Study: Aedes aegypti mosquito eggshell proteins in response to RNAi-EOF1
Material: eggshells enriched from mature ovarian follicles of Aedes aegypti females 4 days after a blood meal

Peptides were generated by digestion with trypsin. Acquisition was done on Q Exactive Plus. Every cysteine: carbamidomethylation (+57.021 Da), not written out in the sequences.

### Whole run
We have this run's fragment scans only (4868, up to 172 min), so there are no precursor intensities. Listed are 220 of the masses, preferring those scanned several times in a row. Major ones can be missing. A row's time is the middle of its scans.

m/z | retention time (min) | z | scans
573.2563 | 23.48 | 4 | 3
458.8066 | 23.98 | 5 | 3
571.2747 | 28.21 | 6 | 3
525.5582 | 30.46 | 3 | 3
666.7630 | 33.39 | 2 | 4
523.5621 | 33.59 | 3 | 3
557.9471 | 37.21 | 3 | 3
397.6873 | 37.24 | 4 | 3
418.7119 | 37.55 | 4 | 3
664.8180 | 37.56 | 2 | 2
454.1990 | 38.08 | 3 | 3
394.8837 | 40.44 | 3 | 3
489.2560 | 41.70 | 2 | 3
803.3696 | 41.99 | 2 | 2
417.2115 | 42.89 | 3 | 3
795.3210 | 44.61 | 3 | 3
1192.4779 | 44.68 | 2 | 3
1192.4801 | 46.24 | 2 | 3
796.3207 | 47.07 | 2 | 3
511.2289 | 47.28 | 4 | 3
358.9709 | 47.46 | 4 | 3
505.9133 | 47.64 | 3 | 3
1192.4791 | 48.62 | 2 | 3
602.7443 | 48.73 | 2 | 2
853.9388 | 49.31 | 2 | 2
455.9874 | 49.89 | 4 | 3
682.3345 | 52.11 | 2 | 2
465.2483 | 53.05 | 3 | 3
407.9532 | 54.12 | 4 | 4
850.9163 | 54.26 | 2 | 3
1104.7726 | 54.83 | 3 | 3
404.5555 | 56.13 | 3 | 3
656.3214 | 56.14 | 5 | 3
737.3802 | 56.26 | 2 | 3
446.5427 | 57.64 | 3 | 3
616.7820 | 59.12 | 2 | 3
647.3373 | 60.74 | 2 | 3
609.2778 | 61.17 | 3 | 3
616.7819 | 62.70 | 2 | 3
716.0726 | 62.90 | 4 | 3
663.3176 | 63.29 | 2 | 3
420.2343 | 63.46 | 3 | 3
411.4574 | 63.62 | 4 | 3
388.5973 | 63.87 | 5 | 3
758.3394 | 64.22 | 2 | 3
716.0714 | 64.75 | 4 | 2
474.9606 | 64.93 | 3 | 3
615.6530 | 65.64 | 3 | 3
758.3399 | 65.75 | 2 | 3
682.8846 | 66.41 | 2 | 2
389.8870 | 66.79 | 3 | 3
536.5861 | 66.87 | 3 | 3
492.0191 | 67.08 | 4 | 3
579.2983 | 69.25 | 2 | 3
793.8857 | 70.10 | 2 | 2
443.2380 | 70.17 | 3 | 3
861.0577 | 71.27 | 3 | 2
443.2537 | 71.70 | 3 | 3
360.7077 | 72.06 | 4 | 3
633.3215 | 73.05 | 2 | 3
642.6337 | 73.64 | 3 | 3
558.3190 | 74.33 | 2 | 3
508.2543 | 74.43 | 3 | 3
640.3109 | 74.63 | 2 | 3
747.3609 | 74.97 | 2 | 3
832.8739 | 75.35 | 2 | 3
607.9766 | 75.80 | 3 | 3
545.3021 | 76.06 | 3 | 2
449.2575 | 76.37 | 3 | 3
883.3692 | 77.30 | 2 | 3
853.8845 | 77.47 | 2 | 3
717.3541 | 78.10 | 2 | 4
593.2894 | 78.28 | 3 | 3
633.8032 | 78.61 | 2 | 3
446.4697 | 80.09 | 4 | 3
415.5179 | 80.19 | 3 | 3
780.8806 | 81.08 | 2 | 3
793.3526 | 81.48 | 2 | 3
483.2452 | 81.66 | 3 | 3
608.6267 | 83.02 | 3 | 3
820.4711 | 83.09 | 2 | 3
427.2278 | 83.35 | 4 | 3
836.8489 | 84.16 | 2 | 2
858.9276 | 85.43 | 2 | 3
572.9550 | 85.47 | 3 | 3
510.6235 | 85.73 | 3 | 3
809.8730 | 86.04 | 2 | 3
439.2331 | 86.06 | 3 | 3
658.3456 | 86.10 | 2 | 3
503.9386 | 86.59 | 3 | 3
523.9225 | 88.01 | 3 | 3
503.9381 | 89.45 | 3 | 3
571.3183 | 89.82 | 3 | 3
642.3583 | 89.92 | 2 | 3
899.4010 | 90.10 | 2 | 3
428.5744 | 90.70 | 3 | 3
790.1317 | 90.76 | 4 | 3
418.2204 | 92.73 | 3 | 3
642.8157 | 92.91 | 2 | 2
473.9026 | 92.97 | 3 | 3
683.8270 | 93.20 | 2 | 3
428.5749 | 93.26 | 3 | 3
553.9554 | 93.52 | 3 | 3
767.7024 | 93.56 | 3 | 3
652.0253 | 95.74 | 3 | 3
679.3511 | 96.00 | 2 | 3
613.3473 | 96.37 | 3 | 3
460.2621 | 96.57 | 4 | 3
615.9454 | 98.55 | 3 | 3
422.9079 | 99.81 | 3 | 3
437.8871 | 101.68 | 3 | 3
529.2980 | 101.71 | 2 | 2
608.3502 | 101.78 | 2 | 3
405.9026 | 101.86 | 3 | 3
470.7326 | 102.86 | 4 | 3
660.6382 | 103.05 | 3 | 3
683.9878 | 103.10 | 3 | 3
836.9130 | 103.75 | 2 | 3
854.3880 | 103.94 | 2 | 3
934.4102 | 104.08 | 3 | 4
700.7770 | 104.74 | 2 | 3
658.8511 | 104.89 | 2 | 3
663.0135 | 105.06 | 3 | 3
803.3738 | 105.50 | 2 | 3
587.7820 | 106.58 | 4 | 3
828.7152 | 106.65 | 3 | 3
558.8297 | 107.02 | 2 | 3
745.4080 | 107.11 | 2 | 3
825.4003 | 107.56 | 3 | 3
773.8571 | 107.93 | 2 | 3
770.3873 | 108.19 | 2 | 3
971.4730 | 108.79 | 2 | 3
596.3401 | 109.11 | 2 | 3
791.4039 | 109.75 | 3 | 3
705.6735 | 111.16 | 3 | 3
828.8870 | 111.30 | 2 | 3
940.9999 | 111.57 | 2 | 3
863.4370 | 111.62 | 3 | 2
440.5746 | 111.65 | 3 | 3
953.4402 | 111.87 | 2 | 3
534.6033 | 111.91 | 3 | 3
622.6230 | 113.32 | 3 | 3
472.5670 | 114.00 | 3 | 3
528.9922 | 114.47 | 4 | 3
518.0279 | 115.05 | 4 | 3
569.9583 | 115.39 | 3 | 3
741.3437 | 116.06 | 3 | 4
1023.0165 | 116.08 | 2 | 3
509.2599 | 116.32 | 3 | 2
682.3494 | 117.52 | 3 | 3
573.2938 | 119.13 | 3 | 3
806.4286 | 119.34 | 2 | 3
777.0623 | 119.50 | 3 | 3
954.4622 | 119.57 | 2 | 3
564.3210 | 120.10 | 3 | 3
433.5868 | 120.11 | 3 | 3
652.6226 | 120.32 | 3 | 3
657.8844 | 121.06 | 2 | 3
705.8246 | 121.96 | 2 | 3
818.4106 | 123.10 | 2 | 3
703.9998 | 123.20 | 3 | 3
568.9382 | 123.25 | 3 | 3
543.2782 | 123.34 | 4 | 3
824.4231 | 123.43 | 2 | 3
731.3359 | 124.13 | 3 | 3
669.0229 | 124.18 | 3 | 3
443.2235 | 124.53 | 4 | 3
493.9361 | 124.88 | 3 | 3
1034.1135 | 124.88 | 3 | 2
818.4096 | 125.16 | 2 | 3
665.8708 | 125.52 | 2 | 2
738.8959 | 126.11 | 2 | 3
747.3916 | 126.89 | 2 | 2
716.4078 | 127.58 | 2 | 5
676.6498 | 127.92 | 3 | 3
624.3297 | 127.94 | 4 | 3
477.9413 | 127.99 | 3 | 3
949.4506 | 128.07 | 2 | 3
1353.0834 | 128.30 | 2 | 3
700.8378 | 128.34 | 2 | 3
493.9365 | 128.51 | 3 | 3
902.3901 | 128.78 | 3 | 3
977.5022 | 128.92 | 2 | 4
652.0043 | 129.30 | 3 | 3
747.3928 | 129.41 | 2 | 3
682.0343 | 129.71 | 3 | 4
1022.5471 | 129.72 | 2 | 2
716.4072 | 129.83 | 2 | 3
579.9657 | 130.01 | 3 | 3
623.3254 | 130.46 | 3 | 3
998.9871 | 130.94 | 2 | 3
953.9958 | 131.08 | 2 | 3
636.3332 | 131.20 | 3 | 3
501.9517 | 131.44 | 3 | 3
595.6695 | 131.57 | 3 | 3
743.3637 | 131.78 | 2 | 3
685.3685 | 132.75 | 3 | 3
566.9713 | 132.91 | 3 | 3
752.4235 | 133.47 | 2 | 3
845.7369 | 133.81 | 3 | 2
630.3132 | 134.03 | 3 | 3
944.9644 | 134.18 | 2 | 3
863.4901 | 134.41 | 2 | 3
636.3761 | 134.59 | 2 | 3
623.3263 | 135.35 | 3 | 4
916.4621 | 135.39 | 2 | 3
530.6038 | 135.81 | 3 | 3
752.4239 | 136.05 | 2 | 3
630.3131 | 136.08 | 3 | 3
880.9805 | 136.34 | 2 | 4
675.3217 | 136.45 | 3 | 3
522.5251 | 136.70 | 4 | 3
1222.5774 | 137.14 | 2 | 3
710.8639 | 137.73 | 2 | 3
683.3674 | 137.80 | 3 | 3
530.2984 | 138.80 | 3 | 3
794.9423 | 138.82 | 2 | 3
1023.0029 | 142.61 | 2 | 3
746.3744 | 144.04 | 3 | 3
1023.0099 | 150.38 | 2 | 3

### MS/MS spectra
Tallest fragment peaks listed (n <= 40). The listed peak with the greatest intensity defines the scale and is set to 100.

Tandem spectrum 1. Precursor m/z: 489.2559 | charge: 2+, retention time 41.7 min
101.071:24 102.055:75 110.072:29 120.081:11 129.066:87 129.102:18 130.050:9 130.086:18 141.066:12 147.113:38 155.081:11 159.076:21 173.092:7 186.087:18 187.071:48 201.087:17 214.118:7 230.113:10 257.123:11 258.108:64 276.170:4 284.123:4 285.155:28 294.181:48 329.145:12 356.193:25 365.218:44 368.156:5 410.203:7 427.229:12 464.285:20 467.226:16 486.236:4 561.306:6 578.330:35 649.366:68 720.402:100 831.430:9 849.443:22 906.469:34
Best candidate: AGEAANVAFK
Conf.: 99%
From: Rhodanese domain-containing protein (5567023, A0A1S4FBL6)
What each peak is: 720.402 y7, 129.066 b2, 102.055 immonium E, 649.366 y6, 258.108 b3, 294.181 y2, 187.071 internal GE, 365.218 y3, 147.113 y1, 578.330 y5, 906.469 y9, 285.155 internal ANV, 356.193 internal AANV, 101.071 a2, 849.443 y8, 159.076 internal GE-CO, 464.285 y4, 129.102 y1-H2O, 130.086 y1-NH3, 186.087 internal AN, 201.087 internal EA, 329.145 b4, 120.081 immonium F, 257.123 internal AAN, 230.113 a3, 831.430 y8-H2O, 214.118 internal NV, 173.092 internal EA-CO, 561.306 y5-NH3, 276.170 y2-H2O

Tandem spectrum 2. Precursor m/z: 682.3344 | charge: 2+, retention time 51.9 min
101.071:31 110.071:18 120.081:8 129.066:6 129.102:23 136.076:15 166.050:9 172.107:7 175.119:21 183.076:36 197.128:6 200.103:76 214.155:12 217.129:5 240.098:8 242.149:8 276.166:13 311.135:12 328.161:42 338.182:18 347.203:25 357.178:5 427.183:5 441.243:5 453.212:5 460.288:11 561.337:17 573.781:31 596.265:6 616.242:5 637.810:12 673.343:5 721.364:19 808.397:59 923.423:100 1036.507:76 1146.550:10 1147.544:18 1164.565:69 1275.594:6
Best candidate: AQQLDSCTLATR
Conf.: 99%
From: AAEL003538-PA (AaeL_AAEL003538, Q0IG37)
What each peak is: 923.423 y8, 200.103 b2, 1036.507 y9, 1164.565 y10, 808.397 y7, 328.161 b3, 183.076 b2-NH3, 573.781 y10-H2O^2, 101.071 immonium Q, 347.203 y3, 175.119 y1, 721.364 y6, 1147.544 y10-NH3, 561.337 y5, 276.166 y2, 311.135 b3-NH3, 214.155 internal QL-CO, 637.810 y11-H2O^2, 460.288 y4, 1146.550 y10-H2O, 242.149 internal QL, 172.107 a2, 1275.594 y11-NH3, 441.243 b4, 357.178 internal QLD, 453.212 y8-H2O^2

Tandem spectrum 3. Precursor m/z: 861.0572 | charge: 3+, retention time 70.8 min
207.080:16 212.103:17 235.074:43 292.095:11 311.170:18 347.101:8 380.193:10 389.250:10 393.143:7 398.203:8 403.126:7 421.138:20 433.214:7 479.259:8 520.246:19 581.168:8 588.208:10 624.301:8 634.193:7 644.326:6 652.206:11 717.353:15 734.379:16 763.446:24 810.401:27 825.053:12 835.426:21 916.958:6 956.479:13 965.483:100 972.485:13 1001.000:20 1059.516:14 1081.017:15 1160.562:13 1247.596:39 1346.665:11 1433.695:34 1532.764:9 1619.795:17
Best candidate: M(+15.99)SGECAPNVSVSVSTSHTTISGGGSR
Conf.: 99%
From: Keratin, type II cytoskeletal 1 (KRT1, P04264, Homo sapiens) (or a close relative), a common contaminant
What each peak is: 965.483 y20^2, 235.074 b2, 1247.596 y13, 1433.695 y15, 810.401 y17^2, 835.426 y9, 421.138 b4, 1001.000 y21^2, 520.246 y6, 311.170 internal PNV, 212.103 internal PN, 1619.795 y17, 734.379 y8, 207.080 a2, 1081.017 y22^2, 717.353 y15^2, 1059.516 y11, 956.479 y20-H2O^2, 1160.562 y12, 972.485 y10, 292.095 b3, 652.206 b6, 1346.665 y14, 588.208 b6-CH4SO, 1532.764 y16, 347.101 internal GEC, 624.301 y13^2, 398.203 internal PNVS, 581.168 b5, 403.126 b4-H2O, 393.143 a4, 433.214 y5, 634.193 b6-H2O, 916.958 y19^2

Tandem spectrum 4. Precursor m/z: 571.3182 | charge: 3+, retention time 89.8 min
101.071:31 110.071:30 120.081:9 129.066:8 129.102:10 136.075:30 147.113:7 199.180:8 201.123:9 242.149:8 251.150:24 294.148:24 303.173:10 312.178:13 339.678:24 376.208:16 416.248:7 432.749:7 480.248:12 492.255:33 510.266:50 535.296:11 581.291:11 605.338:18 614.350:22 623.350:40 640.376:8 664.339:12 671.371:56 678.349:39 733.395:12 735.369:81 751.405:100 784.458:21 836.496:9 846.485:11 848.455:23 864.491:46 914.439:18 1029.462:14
Best candidate: HLTGTIQLIGPTSVM(+15.99)K
Conf.: 99%
From: Uncharacterized protein (110678777, A0A6I8U4P4)
What each peak is: 751.405 b7, 735.369 y7, 671.371 y7-CH4SO, 510.266 b5, 864.491 b8, 623.350 b6, 678.349 y6, 492.255 b5-H2O, 101.071 immonium Q, 110.071 immonium H, 339.678 y6^2, 251.150 b2, 294.148 y2, 848.455 y8, 614.350 y6-CH4SO, 784.458 y8-CH4SO, 605.338 b6-H2O, 376.208 b7^2, 312.178 b6^2, 480.248 y4, 733.395 b7-H2O, 581.291 y5, 846.485 b8-H2O, 129.102 y1-H2O, 303.173 b6-H2O^2, 836.496 a8, 242.149 internal IQ, 147.113 y1, 416.248 y4-CH4SO, 432.749 b8^2

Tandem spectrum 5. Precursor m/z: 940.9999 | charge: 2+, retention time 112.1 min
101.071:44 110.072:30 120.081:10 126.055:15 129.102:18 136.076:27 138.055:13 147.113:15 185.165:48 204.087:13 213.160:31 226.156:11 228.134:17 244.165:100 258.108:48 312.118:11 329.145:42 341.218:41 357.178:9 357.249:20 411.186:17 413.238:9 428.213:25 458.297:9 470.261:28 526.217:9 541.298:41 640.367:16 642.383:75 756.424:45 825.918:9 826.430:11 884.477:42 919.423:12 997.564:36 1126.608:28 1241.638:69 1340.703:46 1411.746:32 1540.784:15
Best candidate: LVQEAVDELQNPSTLPK
Conf.: 99%
From: AAEL006126-PA (AaeL_AAEL006126, Q177I5)
What each peak is: 244.165 y2, 642.383 y6, 1241.638 y11, 258.108 internal QE, 185.165 a2, 1340.703 y12, 756.424 y7, 101.071 immonium Q, 884.477 y8, 329.145 internal QEA, 541.298 b5, 341.218 b3, 997.564 y9, 1411.746 y13, 213.160 b2, 1126.608 y10, 470.261 b4, 428.213 internal VQEA, 357.249 y3, 129.102 y1-H2O, 228.134 internal VQ, 640.367 b6, 1540.784 y14, 147.113 y1, 226.156 y2-H2O, 825.918 y15-H2O^2, 357.178 internal VQE, 458.297 y4

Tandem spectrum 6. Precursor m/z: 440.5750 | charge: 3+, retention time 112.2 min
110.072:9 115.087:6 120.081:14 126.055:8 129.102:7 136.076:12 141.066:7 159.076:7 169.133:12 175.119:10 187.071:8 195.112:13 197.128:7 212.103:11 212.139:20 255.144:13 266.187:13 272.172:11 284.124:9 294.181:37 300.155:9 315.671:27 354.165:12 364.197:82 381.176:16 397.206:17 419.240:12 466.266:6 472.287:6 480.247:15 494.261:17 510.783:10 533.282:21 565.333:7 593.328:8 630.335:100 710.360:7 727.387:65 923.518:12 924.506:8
Best candidate: ADLPPVPPNFPR
Conf.: 99%
From: Putative multicopper oxidase (A0A0P6IU09)
What each peak is: 630.335 y5, 364.197 y6^2, 727.387 y6, 294.181 internal PPV, 315.671 y5^2, 533.282 y4, 494.261 b5, 397.206 b4, 120.081 immonium F, 195.112 internal PP, 255.144 y2-NH3, 169.133 internal PV-CO, 419.240 y3, 272.172 y2, 212.103 internal PN, 510.783 y9^2, 175.119 y1, 300.155 b3, 187.071 b2, 593.328 b6, 197.128 internal PV, 565.333 a6, 159.076 a2, 710.360 y6-NH3, 466.266 a5

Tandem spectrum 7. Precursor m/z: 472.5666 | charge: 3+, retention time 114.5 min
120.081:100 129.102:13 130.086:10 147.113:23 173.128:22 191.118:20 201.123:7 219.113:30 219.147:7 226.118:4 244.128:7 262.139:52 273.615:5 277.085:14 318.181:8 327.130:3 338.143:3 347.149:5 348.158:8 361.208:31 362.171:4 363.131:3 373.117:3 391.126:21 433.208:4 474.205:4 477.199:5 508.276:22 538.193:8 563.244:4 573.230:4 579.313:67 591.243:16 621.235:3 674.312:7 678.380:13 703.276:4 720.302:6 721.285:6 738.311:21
Best candidate: TVM(+15.99)ENFVAFVDK
Conf.: 99%
From: Albumin (ALB, P02769, Bos taurus), a common contaminant
What each peak is: 120.081 immonium F, 579.313 y5, 262.139 y2, 361.208 y3, 219.113 internal AF, 147.113 y1, 508.276 y4, 173.128 a2, 391.126 internal M(+15.99)EN, 738.311 b6, 191.118 internal AF-CO, 591.243 b5, 277.085 internal M(+15.99)E, 129.102 y1-H2O, 678.380 y6, 130.086 y1-NH3, 348.158 b3, 538.193 internal M(+15.99)ENF, 318.181 internal FVA, 201.123 b2, 674.312 b6-CH4SO, 244.128 y2-H2O, 721.285 b6-NH3, 720.302 b6-H2O, 477.199 b4, 433.208 internal AFVD, 573.230 b5-H2O, 362.171 internal FVD, 373.117 internal M(+15.99)EN-H2O

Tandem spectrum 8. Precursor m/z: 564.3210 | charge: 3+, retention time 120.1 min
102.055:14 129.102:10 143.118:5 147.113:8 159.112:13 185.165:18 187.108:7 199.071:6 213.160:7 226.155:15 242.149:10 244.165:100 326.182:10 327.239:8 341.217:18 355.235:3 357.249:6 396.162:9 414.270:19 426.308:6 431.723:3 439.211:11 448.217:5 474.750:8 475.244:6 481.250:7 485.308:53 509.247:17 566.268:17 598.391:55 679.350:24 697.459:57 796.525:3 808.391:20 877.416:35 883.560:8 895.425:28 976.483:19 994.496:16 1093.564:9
Best candidate: GSNHLGIESVVIAGLPK
Conf.: 99%
From: AAEL009642-PA (AaeL_AAEL009642, A0A1S4FMX1)
What each peak is: 244.165 y2, 697.459 y7, 598.391 y6, 485.308 y5, 877.416 b9-H2O, 895.425 b9, 679.350 b7, 808.391 b8, 976.483 b10-H2O, 414.270 y4, 341.217 internal VIAG, 185.165 internal VI-CO, 509.247 b5, 566.268 b6, 994.496 b10, 226.155 y2-H2O, 102.055 immonium E, 159.112 internal SV-CO, 439.211 b9-H2O^2, 242.149 internal IAG, 129.102 y1-H2O, 396.162 b4, 1093.564 b11, 147.113 y1, 883.560 y9, 213.160 internal VI, 187.108 internal SV, 481.250 a5, 357.249 y3, 448.217 b9^2, 796.525 y8, 355.235 internal IAGL

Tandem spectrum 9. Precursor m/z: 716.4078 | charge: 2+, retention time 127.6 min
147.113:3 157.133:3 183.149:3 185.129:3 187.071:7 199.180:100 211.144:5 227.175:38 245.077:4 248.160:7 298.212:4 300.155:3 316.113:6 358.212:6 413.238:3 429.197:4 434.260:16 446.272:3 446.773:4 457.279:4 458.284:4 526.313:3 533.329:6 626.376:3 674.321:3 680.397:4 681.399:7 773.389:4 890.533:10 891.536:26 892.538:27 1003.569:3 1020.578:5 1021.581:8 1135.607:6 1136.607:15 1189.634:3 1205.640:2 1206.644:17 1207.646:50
Best candidate: LIADEPLFVSVTK
Conf.: 99%
From: Uncharacterized protein (5578352, A0A1S4F4X2)
What each peak is: 199.180 a2, 227.175 b2, 434.260 y4, 890.533 y8, 187.071 internal AD, 248.160 y2, 533.329 y5, 316.113 internal ADE, 358.212 internal PLF, 211.144 internal PL, 680.397 y6, 429.197 internal IADE, 298.212 b3, 245.077 internal DE, 457.279 internal PLFV, 300.155 internal IAD, 183.149 internal PL-CO, 413.238 b4, 157.133 internal IA-CO, 147.113 y1, 185.129 internal IA, 1205.640 y11

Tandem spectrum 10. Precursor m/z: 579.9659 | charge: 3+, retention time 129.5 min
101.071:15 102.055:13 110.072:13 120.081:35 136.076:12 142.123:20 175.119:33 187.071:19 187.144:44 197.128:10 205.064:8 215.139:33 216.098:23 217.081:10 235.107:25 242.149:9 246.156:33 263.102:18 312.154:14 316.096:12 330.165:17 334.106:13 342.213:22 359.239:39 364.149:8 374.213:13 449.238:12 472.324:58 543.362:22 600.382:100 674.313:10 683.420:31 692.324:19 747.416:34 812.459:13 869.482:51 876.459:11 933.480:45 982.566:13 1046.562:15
Best candidate: ITDFSQLGEM(+15.99)GALLAR
Conf.: 99%
From: Uncharacterized protein (5564679, A0A1S4F7G0)
What each peak is: 600.382 y6, 472.324 y4, 869.482 y9-CH4SO, 933.480 y9, 187.144 a2, 359.239 y3, 120.081 immonium F, 747.416 y7, 215.139 b2, 175.119 y1, 246.156 y2, 683.420 y7-CH4SO, 235.107 internal FS, 216.098 internal SQ, 342.213 y3-NH3, 543.362 y5, 692.324 b6, 187.071 internal GE, 263.102 internal DF, 330.165 b3, 1046.562 y10, 101.071 immonium Q, 312.154 b3-H2O, 374.213 y7^2, 982.566 y10-CH4SO, 334.106 internal GEM(+15.99), 102.055 immonium E, 812.459 y8-CH4SO, 316.096 internal GEM(+15.99)-H2O, 876.459 y8, 217.081 internal TD, 674.313 b6-H2O, 197.128 b2-H2O, 242.149 internal QL, 205.064 internal M(+15.99)G, 364.149 internal TDF

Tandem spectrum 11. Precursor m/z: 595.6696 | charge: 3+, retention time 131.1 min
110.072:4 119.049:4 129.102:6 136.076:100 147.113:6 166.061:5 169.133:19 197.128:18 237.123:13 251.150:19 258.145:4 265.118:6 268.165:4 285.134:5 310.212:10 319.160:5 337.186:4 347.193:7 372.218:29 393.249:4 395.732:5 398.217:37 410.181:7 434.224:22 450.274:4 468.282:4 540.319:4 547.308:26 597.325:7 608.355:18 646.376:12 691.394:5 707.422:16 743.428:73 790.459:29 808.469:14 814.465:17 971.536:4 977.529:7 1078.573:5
Best candidate: IHFPLVTYAPVISAEK
Conf.: 99%
From: Tubulin alpha chain (AaeL_AAEL006642, Q175I7)
What each peak is: 136.076 immonium Y, 743.428 y7, 398.217 b3, 372.218 y7^2, 790.459 b7-H2O, 547.308 y5, 434.224 y4, 251.150 b2, 169.133 internal PV-CO, 197.128 internal PV, 608.355 b5, 814.465 y8, 707.422 b6, 808.469 b7, 237.123 internal TY-CO, 646.376 y6, 310.212 internal PLV, 597.325 internal PVISAE, 347.193 y3, 977.529 y9, 265.118 internal TY, 147.113 y1, 129.102 y1-H2O, 395.732 b7-H2O^2, 285.134 internal HF, 1078.573 y10, 971.536 b8, 468.282 internal PVISA, 268.165 internal APV, 110.072 immonium H, 258.145 y2-H2O

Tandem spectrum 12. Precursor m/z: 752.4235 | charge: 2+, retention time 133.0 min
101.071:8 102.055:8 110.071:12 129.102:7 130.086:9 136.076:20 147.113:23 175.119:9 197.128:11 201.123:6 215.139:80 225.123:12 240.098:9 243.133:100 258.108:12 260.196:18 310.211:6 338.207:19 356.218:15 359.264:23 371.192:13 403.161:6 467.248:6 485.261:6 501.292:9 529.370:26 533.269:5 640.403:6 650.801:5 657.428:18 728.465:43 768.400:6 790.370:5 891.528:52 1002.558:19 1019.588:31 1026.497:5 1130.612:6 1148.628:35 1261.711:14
Best candidate: ELLEQYAQGIVIK
Conf.: 99%
From: AAEL006396-PA (AaeL_AAEL006396, Q176E4)
What each peak is: 243.133 b2, 215.139 a2, 891.528 y8, 728.465 y7, 1148.628 y10, 1019.588 y9, 529.370 y5, 147.113 y1, 359.264 y3, 136.076 immonium Y, 1002.558 y9-NH3, 338.207 b3-H2O, 260.196 y2, 657.428 y6, 356.218 b3, 1261.711 y11, 371.192 internal LEQ, 225.123 b2-H2O, 258.108 internal EQ, 130.086 y1-NH3, 240.098 internal EQ-H2O, 102.055 a1, 101.071 immonium Q, 129.102 y1-H2O, 1130.612 y10-H2O, 467.248 b4-H2O, 640.403 y6-NH3, 485.261 b4

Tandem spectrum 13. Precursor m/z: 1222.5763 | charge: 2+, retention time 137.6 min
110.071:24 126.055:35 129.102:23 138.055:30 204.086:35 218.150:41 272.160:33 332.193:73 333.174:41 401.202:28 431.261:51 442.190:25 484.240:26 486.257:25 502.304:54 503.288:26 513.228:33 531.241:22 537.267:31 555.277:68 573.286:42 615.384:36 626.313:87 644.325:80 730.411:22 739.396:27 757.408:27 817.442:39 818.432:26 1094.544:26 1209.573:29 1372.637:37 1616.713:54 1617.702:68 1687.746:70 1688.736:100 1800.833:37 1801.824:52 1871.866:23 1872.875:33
Best candidate: SAIETAALADEYDNYSDLAVNAK
Conf.: 99%
From: AAEL006138-PA (AaeL_AAEL006138, A0A1S4FCW2)
What each peak is: 1688.736 y15 iso1, 626.313 b7-H2O, 644.325 b7, 332.193 y3, 1687.746 y15, 555.277 b6-H2O, 502.304 y5, 1616.713 y14, 1801.824 y16 iso1, 431.261 y4, 573.286 b6, 218.150 y2, 817.442 y8, 1800.833 y16, 1372.637 y12, 615.384 y6, 1872.875 y17 iso1, 272.160 b3, 1209.573 y11, 401.202 b4, 739.396 b8-H2O, 757.408 b8, 1094.544 y10, 484.240 b5-H2O, 129.102 y1-H2O, 1871.866 y17, 730.411 y7

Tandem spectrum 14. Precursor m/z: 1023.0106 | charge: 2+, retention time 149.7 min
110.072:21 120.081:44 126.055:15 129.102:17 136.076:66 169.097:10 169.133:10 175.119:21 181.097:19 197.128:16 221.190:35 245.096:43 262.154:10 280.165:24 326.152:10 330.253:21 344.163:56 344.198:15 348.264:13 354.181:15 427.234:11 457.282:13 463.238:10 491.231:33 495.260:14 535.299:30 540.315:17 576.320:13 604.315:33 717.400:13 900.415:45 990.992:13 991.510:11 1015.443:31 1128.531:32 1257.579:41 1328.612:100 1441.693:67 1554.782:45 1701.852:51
Best candidate: M(+15.99)PVFLIAELDYSDVNFR
Conf.: 90%
From: Protein yellow (AaeL_AAEL006830, Q174P5)
What each peak is: 1328.612 y11, 1441.693 y12, 136.076 immonium Y, 344.163 b3, 1701.852 y14, 1554.782 y13, 900.415 y7, 120.081 immonium F, 245.096 b2, 1257.579 y10, 491.231 b4, 604.315 b5, 1128.531 y9, 1015.443 y8, 535.299 y4, 280.165 b3-CH4SO, 175.119 y1, 181.097 b2-CH4SO, 540.315 b5-CH4SO, 197.128 internal PV, 344.198 internal PVF, 717.400 b6, 457.282 internal PVFL, 576.320 a5, 427.234 b4-CH4SO, 326.152 b3-H2O, 463.238 a4, 169.133 internal PV-CO

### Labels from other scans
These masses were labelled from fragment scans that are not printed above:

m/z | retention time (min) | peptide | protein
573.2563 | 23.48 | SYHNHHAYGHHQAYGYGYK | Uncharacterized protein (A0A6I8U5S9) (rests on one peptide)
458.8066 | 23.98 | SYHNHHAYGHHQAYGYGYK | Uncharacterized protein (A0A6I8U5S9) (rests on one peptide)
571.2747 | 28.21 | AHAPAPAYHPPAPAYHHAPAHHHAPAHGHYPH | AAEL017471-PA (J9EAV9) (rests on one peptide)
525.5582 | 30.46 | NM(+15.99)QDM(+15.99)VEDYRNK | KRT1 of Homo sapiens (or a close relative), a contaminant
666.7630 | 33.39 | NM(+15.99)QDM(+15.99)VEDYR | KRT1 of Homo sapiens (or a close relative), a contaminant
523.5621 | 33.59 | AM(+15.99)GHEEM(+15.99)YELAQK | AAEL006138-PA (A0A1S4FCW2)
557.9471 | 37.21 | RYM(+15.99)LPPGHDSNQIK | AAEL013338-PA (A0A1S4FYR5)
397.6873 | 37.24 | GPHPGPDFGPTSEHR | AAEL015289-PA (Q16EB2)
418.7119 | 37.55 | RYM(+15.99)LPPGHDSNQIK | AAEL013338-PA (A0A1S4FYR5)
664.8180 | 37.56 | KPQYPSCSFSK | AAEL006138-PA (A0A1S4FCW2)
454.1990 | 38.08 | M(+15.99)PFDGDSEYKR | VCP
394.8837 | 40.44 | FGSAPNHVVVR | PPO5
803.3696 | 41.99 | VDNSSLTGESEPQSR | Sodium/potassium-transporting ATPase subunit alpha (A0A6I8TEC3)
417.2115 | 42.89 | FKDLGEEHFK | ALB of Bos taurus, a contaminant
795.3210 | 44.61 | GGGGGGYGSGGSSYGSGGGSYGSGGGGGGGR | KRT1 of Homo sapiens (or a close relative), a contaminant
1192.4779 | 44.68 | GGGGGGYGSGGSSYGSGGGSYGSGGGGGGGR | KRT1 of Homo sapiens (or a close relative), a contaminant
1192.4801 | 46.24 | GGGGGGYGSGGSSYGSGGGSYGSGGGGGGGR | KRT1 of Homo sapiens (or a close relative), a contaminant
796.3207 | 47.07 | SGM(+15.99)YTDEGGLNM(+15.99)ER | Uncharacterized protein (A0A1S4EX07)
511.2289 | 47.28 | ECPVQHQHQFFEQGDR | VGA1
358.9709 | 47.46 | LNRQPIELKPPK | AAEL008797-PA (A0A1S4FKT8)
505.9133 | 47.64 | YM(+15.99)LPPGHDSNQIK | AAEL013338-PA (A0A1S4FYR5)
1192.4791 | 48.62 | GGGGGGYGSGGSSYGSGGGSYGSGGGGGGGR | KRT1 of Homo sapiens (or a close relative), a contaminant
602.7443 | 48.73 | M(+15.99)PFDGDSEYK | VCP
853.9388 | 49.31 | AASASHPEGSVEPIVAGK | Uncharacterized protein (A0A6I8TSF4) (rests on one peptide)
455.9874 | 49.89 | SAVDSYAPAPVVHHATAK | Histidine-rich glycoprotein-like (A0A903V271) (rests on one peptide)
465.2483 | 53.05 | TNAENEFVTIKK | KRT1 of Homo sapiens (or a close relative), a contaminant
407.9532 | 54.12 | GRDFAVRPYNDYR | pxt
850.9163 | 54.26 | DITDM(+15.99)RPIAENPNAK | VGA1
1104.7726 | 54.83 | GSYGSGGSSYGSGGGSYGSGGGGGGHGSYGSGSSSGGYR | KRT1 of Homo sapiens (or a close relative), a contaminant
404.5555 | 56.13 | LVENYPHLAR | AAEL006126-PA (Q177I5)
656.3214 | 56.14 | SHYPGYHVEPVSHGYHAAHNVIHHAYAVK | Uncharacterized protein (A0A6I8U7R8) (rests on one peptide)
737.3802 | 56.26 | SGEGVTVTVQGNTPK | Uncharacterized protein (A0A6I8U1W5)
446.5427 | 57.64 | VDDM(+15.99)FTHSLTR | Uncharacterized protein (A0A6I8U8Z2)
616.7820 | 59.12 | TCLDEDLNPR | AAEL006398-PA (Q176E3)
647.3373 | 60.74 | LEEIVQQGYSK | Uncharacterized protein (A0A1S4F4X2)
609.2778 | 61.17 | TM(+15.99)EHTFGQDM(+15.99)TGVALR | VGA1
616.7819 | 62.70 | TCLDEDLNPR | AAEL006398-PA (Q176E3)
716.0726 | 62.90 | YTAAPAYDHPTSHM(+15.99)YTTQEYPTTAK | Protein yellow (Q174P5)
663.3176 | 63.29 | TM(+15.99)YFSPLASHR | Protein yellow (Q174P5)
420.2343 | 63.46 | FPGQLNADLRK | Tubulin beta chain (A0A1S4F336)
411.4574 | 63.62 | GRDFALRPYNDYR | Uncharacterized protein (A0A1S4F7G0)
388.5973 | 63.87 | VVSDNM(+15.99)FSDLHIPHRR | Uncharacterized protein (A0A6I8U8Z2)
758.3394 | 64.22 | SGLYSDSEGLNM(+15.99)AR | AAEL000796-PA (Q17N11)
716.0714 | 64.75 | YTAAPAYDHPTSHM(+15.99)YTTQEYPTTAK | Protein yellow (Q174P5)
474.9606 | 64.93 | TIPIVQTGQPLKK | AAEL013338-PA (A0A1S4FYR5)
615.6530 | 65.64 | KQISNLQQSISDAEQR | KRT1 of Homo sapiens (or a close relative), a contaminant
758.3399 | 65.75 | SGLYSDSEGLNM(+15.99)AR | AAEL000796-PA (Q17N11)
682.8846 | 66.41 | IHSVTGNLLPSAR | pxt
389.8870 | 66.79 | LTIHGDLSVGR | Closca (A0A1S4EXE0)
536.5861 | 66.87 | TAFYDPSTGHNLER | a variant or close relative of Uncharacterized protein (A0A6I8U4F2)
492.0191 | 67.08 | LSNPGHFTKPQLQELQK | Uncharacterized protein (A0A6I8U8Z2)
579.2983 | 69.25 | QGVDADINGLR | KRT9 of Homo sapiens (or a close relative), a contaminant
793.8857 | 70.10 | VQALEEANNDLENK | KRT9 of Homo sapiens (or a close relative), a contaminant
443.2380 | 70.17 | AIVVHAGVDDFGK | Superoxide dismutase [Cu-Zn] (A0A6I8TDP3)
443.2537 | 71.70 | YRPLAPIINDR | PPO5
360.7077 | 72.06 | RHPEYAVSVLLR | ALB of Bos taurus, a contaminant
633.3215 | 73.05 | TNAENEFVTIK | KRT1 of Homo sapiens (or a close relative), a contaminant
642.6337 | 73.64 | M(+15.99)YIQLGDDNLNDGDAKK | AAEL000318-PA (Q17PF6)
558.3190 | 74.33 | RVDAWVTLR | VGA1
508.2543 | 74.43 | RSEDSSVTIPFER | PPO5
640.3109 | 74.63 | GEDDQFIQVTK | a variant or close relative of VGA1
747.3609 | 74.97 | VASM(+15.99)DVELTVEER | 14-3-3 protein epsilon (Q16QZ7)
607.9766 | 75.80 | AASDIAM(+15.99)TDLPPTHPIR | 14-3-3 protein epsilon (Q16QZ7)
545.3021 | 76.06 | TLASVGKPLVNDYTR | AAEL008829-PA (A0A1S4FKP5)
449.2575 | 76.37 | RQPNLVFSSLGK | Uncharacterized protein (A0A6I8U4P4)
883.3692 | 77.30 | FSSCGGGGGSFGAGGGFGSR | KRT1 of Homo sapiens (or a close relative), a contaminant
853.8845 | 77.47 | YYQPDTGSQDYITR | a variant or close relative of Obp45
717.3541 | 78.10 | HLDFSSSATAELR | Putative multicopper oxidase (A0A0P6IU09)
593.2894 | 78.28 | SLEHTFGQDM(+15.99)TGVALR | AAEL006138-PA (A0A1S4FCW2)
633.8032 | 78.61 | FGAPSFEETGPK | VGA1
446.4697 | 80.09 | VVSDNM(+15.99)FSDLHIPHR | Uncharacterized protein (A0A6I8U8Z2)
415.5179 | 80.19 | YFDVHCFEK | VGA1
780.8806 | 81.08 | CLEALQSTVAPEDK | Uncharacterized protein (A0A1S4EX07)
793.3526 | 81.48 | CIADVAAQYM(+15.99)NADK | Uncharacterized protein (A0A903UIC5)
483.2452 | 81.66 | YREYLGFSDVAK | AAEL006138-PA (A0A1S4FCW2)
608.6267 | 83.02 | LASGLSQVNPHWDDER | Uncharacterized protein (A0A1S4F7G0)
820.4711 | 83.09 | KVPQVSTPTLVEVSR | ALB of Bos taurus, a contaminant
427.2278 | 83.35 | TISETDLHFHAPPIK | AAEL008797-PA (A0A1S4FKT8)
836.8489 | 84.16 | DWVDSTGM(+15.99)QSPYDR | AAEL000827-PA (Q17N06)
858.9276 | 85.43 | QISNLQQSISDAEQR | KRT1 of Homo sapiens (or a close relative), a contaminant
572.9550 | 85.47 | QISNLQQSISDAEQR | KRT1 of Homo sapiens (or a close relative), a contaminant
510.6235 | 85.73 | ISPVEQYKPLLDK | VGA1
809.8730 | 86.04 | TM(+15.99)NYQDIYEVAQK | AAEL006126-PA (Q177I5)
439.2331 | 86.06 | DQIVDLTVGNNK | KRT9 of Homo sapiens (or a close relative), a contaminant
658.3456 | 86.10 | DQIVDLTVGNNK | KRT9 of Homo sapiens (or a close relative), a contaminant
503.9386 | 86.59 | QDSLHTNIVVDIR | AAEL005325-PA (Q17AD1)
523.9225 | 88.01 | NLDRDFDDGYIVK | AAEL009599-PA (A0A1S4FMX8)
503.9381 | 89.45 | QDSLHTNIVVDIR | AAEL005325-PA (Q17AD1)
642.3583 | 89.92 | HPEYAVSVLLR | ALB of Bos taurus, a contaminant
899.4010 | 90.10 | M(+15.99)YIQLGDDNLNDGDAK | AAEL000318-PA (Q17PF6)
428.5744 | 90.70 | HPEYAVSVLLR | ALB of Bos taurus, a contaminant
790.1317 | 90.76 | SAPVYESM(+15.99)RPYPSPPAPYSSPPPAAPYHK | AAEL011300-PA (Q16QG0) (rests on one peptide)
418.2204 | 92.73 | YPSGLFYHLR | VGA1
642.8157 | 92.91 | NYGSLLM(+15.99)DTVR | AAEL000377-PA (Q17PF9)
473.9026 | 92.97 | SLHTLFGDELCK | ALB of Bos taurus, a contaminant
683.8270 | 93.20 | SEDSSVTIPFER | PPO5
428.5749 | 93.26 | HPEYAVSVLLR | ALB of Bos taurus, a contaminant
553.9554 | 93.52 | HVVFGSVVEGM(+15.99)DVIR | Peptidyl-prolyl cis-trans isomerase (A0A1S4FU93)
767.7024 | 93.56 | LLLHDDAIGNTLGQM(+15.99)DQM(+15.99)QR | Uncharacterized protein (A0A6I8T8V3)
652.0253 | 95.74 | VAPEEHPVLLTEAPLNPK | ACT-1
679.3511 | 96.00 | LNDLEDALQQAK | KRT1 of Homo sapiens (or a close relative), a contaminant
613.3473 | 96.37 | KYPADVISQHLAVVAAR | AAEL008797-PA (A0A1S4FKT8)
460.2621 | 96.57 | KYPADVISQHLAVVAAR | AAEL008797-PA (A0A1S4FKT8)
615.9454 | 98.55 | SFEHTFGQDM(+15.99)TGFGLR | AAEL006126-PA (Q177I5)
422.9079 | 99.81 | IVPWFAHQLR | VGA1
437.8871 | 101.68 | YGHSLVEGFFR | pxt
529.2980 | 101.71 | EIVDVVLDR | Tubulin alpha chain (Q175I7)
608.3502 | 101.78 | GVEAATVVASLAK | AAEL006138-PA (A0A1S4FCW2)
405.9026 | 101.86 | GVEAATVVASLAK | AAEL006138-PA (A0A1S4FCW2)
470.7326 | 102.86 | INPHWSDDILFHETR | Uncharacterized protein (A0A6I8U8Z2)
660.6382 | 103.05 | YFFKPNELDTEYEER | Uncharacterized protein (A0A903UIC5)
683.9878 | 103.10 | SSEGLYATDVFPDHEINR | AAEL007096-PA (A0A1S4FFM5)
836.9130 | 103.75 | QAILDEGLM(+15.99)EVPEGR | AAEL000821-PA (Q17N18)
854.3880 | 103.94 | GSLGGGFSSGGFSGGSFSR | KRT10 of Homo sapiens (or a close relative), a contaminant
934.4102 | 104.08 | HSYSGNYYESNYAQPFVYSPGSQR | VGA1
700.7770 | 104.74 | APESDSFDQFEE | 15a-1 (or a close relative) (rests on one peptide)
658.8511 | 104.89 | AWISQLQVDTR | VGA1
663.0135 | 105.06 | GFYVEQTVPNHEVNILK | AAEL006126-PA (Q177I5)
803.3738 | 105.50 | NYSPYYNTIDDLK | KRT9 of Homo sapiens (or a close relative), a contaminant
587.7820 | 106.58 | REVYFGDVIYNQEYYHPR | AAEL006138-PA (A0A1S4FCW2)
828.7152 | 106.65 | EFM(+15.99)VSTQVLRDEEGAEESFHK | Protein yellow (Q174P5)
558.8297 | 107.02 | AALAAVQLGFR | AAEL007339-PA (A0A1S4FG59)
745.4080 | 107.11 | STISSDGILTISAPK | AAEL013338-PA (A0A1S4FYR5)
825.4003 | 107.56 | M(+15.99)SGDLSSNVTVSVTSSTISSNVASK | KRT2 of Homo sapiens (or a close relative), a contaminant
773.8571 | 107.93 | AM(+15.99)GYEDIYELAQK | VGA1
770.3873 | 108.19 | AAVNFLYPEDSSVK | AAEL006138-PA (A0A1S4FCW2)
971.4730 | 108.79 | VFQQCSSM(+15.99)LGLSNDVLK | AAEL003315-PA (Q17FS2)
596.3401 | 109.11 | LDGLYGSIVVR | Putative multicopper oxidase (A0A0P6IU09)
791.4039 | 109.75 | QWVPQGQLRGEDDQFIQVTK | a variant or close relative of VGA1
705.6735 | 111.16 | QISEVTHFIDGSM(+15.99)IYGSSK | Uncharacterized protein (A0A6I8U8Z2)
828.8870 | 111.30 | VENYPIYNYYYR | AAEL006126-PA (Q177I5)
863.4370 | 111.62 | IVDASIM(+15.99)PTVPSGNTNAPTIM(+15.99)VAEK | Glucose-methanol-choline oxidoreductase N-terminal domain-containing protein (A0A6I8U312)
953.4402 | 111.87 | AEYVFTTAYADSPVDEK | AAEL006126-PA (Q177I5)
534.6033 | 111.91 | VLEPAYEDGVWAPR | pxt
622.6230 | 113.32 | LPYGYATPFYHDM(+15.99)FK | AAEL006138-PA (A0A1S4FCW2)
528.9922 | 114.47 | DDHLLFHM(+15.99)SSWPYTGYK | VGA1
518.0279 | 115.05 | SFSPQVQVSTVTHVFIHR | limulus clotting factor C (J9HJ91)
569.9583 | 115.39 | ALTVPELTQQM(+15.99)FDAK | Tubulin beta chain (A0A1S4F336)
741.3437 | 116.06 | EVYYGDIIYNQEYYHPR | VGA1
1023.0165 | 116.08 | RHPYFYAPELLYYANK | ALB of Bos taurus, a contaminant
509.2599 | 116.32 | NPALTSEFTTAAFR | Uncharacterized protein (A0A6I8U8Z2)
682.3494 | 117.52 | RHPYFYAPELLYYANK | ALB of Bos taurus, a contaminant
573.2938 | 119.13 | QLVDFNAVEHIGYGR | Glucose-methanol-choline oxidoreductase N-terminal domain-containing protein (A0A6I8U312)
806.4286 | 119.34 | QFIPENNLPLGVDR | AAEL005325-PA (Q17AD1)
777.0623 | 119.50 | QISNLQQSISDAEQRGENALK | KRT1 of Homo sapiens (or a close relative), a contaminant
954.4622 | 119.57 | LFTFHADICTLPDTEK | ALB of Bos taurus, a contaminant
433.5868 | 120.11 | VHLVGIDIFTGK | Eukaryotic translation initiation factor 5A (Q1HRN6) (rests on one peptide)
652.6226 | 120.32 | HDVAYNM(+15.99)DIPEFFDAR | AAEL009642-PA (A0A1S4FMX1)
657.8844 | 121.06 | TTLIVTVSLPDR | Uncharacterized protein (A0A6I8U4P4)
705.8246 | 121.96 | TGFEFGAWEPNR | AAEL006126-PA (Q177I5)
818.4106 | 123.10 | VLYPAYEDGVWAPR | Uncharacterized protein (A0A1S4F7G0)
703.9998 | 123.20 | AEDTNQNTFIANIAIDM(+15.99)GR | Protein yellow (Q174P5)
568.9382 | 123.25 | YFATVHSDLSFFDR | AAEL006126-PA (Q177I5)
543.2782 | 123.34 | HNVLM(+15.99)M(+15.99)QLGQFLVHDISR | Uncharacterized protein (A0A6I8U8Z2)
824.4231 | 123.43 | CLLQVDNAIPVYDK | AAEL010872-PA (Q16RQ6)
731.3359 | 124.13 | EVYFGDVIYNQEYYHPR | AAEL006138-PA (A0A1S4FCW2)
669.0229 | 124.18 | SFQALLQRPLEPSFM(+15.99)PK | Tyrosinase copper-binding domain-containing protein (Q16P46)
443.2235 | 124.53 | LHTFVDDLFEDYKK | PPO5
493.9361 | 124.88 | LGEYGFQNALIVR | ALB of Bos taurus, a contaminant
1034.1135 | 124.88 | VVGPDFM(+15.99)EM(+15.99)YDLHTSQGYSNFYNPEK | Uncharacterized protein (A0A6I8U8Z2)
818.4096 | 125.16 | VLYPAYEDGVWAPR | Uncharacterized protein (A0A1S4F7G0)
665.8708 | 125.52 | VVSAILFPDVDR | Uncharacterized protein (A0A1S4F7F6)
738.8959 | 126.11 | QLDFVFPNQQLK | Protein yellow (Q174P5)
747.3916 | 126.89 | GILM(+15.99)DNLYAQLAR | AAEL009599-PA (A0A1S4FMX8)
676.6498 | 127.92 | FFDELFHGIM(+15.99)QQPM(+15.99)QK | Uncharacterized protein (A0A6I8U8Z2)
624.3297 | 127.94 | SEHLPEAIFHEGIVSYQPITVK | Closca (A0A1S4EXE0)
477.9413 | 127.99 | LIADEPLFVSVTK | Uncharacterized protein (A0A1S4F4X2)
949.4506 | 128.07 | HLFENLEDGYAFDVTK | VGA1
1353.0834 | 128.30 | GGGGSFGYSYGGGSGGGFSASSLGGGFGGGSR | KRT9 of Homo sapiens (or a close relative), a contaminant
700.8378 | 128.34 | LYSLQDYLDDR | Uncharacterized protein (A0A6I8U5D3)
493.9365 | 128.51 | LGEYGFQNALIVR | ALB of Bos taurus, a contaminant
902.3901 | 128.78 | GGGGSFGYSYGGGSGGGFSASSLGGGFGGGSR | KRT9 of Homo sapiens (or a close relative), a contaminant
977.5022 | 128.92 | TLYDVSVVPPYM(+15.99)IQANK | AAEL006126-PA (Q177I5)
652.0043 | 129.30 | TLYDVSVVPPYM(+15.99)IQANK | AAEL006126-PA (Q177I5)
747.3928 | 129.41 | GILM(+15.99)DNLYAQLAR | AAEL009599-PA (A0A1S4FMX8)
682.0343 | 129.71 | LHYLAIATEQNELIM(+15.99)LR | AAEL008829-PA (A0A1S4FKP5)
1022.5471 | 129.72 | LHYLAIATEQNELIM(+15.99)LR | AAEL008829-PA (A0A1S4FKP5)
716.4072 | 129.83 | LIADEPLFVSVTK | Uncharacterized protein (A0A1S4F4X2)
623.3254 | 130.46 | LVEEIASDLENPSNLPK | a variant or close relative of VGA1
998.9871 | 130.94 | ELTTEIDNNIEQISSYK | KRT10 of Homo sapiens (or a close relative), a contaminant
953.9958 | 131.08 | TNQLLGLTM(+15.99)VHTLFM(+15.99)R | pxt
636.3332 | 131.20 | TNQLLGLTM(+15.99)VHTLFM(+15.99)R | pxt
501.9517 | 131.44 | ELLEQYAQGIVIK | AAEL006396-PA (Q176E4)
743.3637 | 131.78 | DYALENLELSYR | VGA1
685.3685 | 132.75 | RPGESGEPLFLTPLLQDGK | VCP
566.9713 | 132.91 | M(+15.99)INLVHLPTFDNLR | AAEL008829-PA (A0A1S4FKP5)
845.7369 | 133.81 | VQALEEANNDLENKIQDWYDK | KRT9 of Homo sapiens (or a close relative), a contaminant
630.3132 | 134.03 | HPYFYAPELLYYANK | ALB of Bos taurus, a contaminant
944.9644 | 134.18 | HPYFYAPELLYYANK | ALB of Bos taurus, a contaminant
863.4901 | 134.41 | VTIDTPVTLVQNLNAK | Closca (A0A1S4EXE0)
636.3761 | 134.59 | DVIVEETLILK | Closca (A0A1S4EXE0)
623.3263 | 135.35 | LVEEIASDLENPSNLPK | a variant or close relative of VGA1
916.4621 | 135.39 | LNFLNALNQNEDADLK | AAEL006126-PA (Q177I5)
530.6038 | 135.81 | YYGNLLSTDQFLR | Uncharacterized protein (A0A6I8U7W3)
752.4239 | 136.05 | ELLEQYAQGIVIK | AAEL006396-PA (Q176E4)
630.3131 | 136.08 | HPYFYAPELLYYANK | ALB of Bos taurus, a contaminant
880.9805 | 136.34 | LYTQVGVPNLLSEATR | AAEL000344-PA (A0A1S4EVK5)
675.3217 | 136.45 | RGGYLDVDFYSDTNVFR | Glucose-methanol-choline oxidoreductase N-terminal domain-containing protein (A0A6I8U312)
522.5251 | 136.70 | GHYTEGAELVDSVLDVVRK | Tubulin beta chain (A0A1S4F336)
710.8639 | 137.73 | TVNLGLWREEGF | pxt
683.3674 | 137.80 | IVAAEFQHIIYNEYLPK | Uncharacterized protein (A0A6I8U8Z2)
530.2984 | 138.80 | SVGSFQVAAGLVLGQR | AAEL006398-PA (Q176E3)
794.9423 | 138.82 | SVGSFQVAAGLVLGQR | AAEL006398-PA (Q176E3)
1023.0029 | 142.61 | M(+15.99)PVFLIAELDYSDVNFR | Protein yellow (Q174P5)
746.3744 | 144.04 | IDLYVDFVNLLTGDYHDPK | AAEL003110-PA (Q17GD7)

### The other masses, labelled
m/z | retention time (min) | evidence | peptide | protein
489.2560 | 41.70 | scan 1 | AGEAANVAFK | Rhodanese domain-containing protein (A0A1S4FBL6)
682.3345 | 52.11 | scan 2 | AQQLDSCTLATR | AAEL003538-PA (Q0IG37)
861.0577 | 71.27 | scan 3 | M(+15.99)SGECAPNVSVSVSTSHTTISGGGSR | KRT1 of Homo sapiens (or a close relative), a contaminant
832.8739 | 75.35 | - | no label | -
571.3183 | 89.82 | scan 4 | HLTGTIQLIGPTSVM(+15.99)K | Uncharacterized protein (A0A6I8U4P4)
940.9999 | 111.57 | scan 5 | LVQEAVDELQNPSTLPK | AAEL006126-PA (Q177I5)
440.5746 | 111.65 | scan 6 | ADLPPVPPNFPR | Putative multicopper oxidase (A0A0P6IU09)
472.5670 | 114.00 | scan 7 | TVM(+15.99)ENFVAFVDK | ALB of Bos taurus, a contaminant
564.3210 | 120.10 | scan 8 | GSNHLGIESVVIAGLPK | AAEL009642-PA (A0A1S4FMX1)
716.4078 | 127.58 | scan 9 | LIADEPLFVSVTK | Uncharacterized protein (A0A1S4F4X2)
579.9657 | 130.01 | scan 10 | ITDFSQLGEM(+15.99)GALLAR | Uncharacterized protein (A0A1S4F7G0)
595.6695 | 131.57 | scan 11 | IHFPLVTYAPVISAEK | Tubulin alpha chain (Q175I7)
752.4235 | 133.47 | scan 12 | ELLEQYAQGIVIK | AAEL006396-PA (Q176E4)
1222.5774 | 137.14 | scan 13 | SAIETAALADEYDNYSDLAVNAK | AAEL006138-PA (A0A1S4FCW2)
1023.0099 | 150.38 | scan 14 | M(+15.99)PVFLIAELDYSDVNFR | Protein yellow (Q174P5)

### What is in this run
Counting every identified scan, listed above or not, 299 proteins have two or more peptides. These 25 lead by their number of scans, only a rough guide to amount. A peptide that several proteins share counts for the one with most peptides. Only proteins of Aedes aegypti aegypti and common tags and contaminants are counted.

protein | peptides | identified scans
Albumin (ALB, P02769, Bos taurus), a common contaminant | 37 | 373
Vitellogenin-A1 (VGA1, Q16927) | 83 | 306
Keratin, type I cytoskeletal 9 (KRT9, P35527, Homo sapiens), a common contaminant | 28 | 227
Keratin, type II cytoskeletal 1 (KRT1, P04264, Homo sapiens), a common contaminant | 32 | 169
AAEL006138-PA (AaeL_AAEL006138, A0A1S4FCW2) | 46 | 148
AAEL006126-PA (AaeL_AAEL006126, Q177I5) | 53 | 146
Protein yellow (AaeL_AAEL006830, Q174P5) | 15 | 143
Chorion peroxidase (pxt, P82600) | 28 | 124
Closca (5567452, A0A1S4EXE0) | 55 | 110
Uncharacterized protein (5564679, A0A1S4F7G0) | 26 | 98
AAEL008829-PA (AaeL_AAEL008829, A0A1S4FKP5) | 44 | 87
AAEL013492-PA (PPO5, Q16IZ1) | 36 | 87
Uncharacterized protein (5564694, A0A6I8U8Z2) | 24 | 87
Uncharacterized protein (110678777, A0A6I8U4P4) | 47 | 75
AAEL010872-PA (AaeL_AAEL010872, Q16RQ6) | 3 | 71
Putative multicopper oxidase (A0A0P6IU09) | 23 | 66
Keratin, type I cytoskeletal 10 (KRT10, P13645, Homo sapiens), a common contaminant | 22 | 61
Tyrosinase copper-binding domain-containing protein (5575366, Q16P46) | 27 | 50
Myosin heavy chain (5566990, A0A6I8U458) | 39 | 46
Keratin, type II cytoskeletal 2 epidermal (KRT2, P35908, Homo sapiens), a common contaminant | 18 | 44
Tubulin beta chain (AaeL_AAEL002851, A0A1S4F336) | 17 | 44
AAEL003110-PA (AaeL_AAEL003110, Q17GD7) | 22 | 38
Glucose-methanol-choline oxidoreductase N-terminal domain-containing protein (110679627, A0A6I8U312) | 18 | 37
Tubulin alpha chain (AaeL_AAEL006642, Q175I7) | 14 | 37
Apolipophorins (5572681, A0A6I8TK86) | 27 | 35